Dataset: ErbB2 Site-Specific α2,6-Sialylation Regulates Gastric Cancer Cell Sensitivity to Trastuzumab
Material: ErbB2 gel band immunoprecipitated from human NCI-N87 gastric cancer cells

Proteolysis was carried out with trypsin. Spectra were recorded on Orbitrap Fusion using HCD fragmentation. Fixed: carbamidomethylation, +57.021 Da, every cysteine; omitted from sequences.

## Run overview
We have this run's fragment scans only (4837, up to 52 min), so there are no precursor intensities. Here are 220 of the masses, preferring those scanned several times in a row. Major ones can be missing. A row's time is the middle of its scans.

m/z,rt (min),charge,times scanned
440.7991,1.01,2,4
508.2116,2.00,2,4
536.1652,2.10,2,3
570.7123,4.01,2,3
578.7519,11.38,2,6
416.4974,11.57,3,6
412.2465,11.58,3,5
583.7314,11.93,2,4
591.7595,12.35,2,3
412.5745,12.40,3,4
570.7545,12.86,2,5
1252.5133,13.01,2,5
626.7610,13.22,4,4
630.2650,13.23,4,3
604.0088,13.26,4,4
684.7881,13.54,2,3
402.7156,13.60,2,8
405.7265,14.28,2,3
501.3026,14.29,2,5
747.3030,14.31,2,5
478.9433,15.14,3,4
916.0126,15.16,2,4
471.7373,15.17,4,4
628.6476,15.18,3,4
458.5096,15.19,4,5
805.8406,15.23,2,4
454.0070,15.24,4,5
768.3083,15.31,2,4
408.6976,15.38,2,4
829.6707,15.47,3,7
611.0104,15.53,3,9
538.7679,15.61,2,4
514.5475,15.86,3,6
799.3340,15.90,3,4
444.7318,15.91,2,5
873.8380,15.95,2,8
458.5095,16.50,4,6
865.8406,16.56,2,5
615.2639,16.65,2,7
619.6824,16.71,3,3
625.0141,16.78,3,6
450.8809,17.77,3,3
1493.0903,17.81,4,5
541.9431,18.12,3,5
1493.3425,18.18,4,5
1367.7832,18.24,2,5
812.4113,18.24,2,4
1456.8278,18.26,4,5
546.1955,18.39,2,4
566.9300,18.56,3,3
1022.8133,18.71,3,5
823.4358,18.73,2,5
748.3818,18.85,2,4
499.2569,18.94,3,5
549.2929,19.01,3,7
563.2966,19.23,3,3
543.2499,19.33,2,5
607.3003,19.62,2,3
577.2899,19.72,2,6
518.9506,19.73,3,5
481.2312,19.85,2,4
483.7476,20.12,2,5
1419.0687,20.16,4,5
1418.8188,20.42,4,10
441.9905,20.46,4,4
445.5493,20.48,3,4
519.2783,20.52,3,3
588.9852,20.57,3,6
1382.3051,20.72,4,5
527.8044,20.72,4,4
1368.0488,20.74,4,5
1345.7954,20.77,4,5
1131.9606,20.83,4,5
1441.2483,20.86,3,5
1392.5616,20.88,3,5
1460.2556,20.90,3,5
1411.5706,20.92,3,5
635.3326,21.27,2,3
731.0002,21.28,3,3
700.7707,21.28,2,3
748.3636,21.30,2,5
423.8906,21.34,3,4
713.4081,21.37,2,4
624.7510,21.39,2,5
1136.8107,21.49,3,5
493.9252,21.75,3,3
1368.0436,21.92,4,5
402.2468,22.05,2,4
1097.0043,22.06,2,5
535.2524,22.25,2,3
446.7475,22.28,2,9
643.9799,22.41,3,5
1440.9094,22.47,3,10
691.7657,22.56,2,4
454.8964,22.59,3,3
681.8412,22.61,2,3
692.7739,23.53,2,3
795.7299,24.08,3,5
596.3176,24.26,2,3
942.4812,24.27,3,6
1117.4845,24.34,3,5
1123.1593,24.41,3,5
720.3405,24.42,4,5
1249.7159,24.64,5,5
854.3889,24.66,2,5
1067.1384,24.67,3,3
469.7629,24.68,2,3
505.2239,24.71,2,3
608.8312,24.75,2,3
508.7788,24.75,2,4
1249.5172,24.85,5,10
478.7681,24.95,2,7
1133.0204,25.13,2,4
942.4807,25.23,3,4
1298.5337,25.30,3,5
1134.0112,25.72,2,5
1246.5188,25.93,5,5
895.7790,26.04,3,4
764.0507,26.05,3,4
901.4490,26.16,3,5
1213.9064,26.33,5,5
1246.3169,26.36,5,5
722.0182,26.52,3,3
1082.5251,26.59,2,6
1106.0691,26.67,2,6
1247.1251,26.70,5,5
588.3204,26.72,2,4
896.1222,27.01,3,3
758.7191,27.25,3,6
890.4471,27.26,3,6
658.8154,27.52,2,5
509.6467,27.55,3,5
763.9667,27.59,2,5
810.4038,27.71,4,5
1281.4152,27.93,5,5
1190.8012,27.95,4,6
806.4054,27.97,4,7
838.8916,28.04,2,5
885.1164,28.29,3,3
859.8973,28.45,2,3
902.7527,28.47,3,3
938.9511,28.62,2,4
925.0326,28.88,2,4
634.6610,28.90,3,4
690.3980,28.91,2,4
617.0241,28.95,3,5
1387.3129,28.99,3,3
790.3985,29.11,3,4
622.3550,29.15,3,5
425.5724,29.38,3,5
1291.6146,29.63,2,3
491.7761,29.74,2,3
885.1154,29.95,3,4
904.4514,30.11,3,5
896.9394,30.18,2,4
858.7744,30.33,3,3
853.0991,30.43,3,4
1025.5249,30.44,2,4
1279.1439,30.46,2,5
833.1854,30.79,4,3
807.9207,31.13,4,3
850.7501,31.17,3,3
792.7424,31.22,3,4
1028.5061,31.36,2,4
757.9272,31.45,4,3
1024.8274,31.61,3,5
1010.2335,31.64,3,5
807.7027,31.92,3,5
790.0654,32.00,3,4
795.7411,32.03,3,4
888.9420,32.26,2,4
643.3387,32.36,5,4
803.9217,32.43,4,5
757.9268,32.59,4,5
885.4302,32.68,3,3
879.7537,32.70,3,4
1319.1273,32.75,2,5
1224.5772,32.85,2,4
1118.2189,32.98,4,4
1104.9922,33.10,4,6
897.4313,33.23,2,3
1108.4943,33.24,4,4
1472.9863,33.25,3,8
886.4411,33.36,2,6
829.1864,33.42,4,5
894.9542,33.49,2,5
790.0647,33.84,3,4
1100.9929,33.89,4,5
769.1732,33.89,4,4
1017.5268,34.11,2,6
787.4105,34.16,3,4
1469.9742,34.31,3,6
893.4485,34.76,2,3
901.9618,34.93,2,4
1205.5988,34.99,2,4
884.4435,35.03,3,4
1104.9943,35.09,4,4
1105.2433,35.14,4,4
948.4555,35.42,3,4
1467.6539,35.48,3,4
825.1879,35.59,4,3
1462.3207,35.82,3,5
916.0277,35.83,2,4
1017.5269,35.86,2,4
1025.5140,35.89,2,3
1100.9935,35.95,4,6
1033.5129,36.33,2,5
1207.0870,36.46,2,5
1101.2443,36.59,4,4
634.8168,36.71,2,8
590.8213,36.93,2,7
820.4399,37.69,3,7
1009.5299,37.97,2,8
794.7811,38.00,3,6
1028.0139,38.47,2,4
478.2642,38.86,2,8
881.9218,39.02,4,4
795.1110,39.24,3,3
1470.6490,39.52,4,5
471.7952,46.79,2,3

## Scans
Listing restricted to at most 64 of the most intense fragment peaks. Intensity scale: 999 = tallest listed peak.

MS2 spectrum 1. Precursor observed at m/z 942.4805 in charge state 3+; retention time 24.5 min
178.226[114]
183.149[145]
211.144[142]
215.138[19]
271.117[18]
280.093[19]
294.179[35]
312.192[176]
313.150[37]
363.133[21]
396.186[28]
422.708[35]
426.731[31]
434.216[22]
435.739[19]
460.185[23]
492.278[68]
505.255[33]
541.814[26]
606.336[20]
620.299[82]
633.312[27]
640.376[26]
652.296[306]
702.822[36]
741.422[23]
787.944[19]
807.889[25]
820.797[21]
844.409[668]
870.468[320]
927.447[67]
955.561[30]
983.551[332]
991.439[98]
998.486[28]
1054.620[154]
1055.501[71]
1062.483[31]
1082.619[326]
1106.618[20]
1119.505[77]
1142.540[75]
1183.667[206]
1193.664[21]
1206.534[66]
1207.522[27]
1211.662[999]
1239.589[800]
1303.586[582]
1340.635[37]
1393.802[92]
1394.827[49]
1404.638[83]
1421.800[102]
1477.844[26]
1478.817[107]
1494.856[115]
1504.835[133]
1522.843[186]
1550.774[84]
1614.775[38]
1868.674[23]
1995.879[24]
Proposed peptide: RLLQETELVEPLTPSGAM(+15.99)PNQAQMR
Estimated probability: 99%
Source protein: Receptor tyrosine-protein kinase erbB-2 (ERBB2, P04626)
Identified fragments:
434.216 y3
505.255 y4
633.312 y5
844.409 y7
422.708 y7++
991.439 y8
1062.483 y9
1119.505 y10
1206.534 y11
1303.586 y12
652.296 y12++
1404.638 y13
702.822 y13++
1614.775 y15
807.889 y15++
640.376 b5
741.422 b6
870.468 b7
435.739 b7++
983.551 b8
492.278 b8++
1082.619 b9
541.814 b9++
1211.662 b10
606.336 b10++
1421.800 b12
1522.843 b13
927.447 y8-CH4SO
998.486 y9-CH4SO
1055.501 y10-CH4SO
1142.540 y11-CH4SO
1239.589 y12-CH4SO
620.299 y12-CH4SO++
1340.635 y13-CH4SO
1550.774 y15-CH4SO
426.731 b7-H2O++
1193.664 b10-H2O
1504.835 b13-H2O
955.561 a8
1054.620 a9
1183.667 a10
1393.802 a12
1494.856 a13
183.149 internal PL-CO
211.144 internal PL
215.138 internal LT
294.179 internal PLT-H2O
312.192 internal PLT
313.150 internal PSGA
363.133 internal SGAM(+15.99)
460.185 internal PSGAM(+15.99)

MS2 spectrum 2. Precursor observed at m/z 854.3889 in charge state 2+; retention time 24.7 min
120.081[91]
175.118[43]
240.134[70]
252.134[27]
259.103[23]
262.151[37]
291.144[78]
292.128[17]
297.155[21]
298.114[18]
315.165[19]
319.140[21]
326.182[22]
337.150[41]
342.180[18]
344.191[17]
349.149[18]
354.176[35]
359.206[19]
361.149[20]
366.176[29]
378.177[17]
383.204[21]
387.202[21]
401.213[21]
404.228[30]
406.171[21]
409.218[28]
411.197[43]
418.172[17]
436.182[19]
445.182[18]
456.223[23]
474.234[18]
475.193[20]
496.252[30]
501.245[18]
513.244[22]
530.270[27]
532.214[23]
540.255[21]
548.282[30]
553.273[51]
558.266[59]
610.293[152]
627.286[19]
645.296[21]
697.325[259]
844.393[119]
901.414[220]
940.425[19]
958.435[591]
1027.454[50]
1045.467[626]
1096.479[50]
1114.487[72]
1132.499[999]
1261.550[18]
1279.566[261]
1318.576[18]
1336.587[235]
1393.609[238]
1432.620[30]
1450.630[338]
Proposed peptide: GSLGGGFSSGGFSGGSFSR
Estimated probability: 99%
Source protein: Keratin, type I cytoskeletal 10 (KRT10, P13645) (or a close relative), a common contaminant
Identified fragments:
175.118 y1
262.151 y2
409.218 y3
496.252 y4
553.273 y5
610.293 y6
697.325 y7
844.393 y8
901.414 y9
958.435 y10
1045.467 y11
1132.499 y12
1279.566 y13
1336.587 y14
1393.609 y15
1450.630 y16
315.165 b4
940.425 y10-H2O
1027.454 y11-H2O
1114.487 y12-H2O
1261.550 y13-H2O
1318.576 y14-H2O
1432.620 y16-H2O
240.134 b3-H2O
297.155 b4-H2O
354.176 b5-H2O
411.197 b6-H2O
558.266 b7-H2O
645.296 b8-H2O
292.128 internal GFS
319.140 internal GGGF
349.149 internal GGFS
120.081 imm F

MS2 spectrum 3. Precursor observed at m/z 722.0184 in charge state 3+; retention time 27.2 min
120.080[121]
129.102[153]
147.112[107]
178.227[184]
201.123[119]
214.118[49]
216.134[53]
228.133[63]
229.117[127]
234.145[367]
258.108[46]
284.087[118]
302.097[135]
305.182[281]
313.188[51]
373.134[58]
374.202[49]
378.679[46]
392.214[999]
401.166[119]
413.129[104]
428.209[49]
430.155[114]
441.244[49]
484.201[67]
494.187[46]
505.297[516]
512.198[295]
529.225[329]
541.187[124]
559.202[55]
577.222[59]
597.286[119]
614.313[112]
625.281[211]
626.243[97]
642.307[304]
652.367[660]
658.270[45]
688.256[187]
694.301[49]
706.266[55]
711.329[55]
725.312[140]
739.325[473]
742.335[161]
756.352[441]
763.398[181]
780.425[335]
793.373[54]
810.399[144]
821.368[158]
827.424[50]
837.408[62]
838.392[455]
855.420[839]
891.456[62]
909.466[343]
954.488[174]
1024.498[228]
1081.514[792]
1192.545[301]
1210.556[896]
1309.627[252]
Proposed peptide: LGEDNINVVEGN(+0.98)EQFISASK
Estimated probability: 99%
Source protein: Serine protease 1 (PRSS1, P00760, Bos taurus), a common contaminant
Identified fragments:
147.112 y1
234.145 y2
305.182 y3
392.214 y4
505.297 y5
652.367 y6
780.425 y7
909.466 y8
1024.498 y9
1081.514 y10
1210.556 y11
1309.627 y12
529.225 b5
642.307 b6
756.352 b7
855.420 b8
954.488 b9
129.102 y1-H2O
216.134 y2-H2O
374.202 y4-H2O
763.398 y7-NH3
891.456 y8-H2O
1192.545 y11-H2O
512.198 b5-NH3
625.281 b6-NH3
739.325 b7-NH3
837.408 b8-H2O
838.392 b8-NH3
614.313 a6
827.424 a8
201.123 internal IS
214.118 internal NV
228.133 internal NI
229.117 internal VE
258.108 internal EQ
284.087 internal GED-H2O
302.097 internal GED
313.188 internal NVV
373.134 internal N(+0.98)EQ
401.166 internal VEGN(+0.98)
430.155 internal GN(+0.98)EQ
441.244 internal NINV
120.080 imm F

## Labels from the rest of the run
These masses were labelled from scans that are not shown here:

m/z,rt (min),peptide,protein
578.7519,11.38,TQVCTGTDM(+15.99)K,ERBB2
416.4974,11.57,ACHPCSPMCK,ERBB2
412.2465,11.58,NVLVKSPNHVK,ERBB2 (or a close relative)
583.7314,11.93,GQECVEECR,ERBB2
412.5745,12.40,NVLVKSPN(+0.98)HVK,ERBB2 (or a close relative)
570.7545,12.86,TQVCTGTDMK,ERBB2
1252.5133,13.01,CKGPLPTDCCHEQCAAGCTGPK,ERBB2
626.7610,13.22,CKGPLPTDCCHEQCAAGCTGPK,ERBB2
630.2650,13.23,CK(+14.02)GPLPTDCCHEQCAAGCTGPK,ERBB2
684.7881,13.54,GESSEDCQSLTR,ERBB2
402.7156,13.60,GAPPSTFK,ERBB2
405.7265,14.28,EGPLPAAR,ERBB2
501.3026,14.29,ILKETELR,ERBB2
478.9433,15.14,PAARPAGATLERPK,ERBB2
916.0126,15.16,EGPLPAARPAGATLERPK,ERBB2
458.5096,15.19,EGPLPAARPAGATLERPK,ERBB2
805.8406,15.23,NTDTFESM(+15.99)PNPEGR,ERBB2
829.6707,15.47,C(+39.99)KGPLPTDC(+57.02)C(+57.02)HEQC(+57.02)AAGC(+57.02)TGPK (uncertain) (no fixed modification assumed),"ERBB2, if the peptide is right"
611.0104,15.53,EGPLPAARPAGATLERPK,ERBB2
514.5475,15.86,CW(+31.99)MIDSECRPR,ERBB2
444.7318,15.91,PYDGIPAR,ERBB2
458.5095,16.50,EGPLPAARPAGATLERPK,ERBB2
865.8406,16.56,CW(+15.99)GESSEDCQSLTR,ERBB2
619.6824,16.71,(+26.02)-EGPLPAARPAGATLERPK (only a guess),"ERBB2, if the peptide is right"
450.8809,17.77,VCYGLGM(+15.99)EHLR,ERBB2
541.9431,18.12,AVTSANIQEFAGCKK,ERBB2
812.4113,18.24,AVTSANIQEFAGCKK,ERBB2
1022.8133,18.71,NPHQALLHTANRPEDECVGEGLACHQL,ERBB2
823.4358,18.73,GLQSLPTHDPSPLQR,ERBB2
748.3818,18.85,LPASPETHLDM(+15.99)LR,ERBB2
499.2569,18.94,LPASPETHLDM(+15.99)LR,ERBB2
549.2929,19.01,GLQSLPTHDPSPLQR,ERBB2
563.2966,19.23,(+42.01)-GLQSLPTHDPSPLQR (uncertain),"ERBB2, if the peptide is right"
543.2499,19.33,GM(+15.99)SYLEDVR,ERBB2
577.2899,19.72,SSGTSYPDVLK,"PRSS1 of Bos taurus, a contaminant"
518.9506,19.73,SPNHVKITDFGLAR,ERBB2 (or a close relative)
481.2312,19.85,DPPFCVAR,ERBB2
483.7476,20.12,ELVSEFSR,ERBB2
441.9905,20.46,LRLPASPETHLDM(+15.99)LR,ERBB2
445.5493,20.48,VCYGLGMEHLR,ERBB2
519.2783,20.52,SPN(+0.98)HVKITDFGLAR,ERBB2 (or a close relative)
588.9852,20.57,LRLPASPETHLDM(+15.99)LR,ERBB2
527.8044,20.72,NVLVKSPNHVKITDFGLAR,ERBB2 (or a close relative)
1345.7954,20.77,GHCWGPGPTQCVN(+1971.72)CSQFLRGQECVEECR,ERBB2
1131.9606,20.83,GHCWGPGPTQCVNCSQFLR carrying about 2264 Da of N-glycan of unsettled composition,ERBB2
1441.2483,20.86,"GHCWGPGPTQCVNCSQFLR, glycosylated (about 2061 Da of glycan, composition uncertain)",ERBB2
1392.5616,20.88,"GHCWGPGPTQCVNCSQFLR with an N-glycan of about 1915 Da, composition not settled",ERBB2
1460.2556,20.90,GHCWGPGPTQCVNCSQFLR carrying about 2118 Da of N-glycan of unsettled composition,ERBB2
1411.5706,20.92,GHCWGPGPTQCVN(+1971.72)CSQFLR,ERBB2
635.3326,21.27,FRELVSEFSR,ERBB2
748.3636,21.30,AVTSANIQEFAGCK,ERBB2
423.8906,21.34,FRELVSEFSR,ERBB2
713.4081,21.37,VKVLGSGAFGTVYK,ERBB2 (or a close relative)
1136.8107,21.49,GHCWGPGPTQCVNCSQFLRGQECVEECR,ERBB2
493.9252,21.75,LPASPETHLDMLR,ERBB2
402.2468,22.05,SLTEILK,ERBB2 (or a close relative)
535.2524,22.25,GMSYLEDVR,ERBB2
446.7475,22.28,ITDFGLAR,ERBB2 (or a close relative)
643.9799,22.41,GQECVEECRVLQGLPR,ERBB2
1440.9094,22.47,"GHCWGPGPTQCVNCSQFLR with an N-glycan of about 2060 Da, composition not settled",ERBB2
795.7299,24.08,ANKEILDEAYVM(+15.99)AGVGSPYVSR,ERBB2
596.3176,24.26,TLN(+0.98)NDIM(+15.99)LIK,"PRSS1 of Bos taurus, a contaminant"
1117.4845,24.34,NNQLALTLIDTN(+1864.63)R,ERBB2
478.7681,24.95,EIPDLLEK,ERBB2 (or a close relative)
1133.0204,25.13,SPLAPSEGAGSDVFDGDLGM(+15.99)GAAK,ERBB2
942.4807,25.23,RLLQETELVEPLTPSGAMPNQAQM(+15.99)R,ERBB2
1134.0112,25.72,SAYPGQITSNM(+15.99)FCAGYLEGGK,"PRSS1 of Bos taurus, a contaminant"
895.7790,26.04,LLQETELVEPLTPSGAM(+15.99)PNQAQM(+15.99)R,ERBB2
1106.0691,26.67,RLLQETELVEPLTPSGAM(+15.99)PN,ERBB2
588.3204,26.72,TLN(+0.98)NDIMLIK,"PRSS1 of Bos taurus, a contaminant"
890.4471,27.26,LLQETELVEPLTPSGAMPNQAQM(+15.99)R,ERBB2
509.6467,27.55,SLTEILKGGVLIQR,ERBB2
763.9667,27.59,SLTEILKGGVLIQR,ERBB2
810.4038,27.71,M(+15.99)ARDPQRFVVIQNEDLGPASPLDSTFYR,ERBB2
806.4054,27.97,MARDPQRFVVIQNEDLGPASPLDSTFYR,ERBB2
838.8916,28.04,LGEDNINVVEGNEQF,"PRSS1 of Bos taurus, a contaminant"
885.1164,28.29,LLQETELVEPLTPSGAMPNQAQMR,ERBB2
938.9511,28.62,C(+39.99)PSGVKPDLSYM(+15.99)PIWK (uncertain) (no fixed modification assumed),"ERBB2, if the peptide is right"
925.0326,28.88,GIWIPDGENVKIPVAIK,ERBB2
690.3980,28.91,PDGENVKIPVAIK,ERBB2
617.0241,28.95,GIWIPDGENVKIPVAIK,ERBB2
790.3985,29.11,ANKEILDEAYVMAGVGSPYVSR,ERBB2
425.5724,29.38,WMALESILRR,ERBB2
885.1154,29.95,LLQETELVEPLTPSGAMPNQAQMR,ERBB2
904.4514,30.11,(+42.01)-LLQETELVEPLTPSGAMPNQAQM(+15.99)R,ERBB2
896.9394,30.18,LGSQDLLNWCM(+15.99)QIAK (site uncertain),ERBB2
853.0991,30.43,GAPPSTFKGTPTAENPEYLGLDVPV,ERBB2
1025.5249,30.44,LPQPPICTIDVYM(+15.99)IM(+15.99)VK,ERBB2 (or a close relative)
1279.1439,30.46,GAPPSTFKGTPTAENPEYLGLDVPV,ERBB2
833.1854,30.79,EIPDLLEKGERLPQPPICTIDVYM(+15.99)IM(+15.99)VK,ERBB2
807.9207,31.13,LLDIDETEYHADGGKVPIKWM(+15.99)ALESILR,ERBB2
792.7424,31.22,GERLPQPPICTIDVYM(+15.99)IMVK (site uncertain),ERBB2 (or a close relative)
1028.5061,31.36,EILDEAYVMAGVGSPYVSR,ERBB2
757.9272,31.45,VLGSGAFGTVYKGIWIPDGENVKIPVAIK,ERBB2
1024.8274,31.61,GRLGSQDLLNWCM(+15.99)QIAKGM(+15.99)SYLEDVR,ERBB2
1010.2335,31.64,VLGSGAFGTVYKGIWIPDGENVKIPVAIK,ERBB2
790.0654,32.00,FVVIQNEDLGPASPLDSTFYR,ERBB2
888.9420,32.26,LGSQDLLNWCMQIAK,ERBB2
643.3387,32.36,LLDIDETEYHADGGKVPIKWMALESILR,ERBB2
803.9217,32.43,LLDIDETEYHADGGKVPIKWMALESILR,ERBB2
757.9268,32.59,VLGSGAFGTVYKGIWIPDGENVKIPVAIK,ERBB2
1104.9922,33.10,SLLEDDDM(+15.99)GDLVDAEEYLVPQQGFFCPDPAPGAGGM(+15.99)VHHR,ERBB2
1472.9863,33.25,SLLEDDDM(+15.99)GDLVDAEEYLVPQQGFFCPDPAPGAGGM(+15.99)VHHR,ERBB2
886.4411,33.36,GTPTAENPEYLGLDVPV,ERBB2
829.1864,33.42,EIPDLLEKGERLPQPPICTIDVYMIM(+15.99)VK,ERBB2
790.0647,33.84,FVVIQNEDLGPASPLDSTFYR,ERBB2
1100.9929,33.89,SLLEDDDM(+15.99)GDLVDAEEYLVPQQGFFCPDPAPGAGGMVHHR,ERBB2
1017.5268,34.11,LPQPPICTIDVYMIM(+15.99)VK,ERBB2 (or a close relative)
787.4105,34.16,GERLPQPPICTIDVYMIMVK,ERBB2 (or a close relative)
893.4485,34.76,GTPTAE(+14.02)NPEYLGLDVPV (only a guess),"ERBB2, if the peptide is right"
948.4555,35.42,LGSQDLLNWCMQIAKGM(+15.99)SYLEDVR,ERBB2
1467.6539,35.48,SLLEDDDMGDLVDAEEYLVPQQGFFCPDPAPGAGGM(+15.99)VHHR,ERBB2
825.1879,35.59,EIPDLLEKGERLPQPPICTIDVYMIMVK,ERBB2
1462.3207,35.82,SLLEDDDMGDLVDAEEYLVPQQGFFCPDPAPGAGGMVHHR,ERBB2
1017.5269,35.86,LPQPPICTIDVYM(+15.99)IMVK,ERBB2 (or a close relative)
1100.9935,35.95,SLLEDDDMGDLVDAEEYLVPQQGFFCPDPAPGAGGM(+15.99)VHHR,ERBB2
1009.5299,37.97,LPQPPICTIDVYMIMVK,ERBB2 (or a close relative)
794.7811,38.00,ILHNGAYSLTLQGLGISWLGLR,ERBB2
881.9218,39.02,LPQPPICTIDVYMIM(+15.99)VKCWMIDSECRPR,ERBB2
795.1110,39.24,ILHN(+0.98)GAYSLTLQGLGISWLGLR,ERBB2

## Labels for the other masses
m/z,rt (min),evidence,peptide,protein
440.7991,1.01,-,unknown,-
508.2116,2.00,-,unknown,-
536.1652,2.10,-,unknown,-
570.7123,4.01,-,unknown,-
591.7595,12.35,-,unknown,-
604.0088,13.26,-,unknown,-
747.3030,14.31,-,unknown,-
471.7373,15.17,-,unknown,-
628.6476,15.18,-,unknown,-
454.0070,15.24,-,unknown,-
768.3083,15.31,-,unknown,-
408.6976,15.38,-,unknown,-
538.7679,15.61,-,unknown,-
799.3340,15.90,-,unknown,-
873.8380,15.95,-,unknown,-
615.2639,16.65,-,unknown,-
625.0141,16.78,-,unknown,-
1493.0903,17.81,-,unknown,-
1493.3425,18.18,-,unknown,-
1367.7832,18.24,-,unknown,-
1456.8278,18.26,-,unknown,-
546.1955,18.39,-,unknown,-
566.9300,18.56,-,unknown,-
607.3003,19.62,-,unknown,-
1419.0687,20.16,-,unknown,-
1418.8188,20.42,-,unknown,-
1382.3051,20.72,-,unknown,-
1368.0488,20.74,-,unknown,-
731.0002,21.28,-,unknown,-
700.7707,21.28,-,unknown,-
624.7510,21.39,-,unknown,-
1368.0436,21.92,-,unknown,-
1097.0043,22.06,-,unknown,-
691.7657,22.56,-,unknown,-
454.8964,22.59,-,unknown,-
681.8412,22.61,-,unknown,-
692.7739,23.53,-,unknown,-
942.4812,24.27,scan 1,RLLQETELVEPLTPSGAM(+15.99)PNQAQMR,ERBB2
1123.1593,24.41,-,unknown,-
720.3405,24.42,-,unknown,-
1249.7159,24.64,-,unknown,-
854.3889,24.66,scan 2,GSLGGGFSSGGFSGGSFSR,"KRT10 (or a close relative), a contaminant"
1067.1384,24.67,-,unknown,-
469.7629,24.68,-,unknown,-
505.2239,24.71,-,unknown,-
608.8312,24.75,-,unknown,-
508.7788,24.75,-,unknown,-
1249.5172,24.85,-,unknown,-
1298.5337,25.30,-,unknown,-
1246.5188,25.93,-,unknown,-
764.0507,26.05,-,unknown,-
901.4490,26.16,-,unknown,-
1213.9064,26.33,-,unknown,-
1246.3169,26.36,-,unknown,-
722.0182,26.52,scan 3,LGEDNINVVEGN(+0.98)EQFISASK,"PRSS1 of Bos taurus, a contaminant"
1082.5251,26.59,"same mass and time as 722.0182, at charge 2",LGEDNINVVEGN(+0.98)EQFISASK,"PRSS1 of Bos taurus, a contaminant"
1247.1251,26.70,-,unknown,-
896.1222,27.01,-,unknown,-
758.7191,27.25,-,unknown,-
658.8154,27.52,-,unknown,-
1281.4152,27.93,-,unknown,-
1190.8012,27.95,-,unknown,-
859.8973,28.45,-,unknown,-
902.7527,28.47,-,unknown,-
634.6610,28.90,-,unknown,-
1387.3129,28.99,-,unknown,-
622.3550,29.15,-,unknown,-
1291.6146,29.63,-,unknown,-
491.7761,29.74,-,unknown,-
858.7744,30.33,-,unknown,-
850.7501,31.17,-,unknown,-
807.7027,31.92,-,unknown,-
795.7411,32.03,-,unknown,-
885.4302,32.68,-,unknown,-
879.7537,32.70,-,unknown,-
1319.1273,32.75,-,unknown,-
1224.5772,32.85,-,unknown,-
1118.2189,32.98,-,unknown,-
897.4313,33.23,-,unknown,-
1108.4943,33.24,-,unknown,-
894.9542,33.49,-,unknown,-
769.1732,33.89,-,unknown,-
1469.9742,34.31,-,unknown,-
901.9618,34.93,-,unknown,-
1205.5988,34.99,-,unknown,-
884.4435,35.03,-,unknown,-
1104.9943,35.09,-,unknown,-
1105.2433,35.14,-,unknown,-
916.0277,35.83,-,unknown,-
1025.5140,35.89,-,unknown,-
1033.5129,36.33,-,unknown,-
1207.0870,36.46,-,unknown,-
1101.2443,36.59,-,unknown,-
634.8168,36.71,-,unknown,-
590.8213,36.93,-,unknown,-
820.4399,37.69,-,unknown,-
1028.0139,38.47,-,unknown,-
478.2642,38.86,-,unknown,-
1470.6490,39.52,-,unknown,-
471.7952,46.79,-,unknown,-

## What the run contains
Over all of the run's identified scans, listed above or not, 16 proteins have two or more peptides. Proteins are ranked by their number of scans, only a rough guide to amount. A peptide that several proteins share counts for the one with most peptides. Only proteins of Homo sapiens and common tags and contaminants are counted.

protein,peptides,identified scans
"Receptor tyrosine-protein kinase erbB-2 (ERBB2, P04626)",185,1064
"Serine protease 1 (PRSS1, P00760, Bos taurus), a common contaminant",48,169
"Clathrin heavy chain 1 (CLTC, Q00610)",34,38
"Keratin, type II cytoskeletal 1 (KRT1, P04264), a common contaminant",25,30
"Glycogen debranching enzyme (AGL, P35573)",24,24
"Keratin, type I cytoskeletal 10 (KRT10, P13645), a common contaminant",13,22
"Probable ATP-dependent RNA helicase DDX60 (DDX60, Q8IY21)",13,14
"Keratin, type I cytoskeletal 9 (KRT9, P35527), a common contaminant",10,11
"Keratin, type II cytoskeletal 2 epidermal (KRT2, P35908), a common contaminant",8,8
"Bifunctional glutamate/proline--tRNA ligase (EPRS1, P07814)",6,6
"Ubiquitin-ribosomal protein eL40 fusion protein (UBA52, P62987) (or a close relative)",5,5
"Sterile alpha motif domain-containing protein 9 (SAMD9, Q5K651)",5,5
"Plectin (PLEC, Q15149)",4,4
"UDP-glucose:glycoprotein glucosyltransferase 1 (UGGT1, Q9NYU2)",4,4
"Eukaryotic translation initiation factor 3 subunit A (EIF3A, Q14152)",2,2
"Trinucleotide repeat-containing gene 6B protein (TNRC6B, Q9UPQ9)",2,2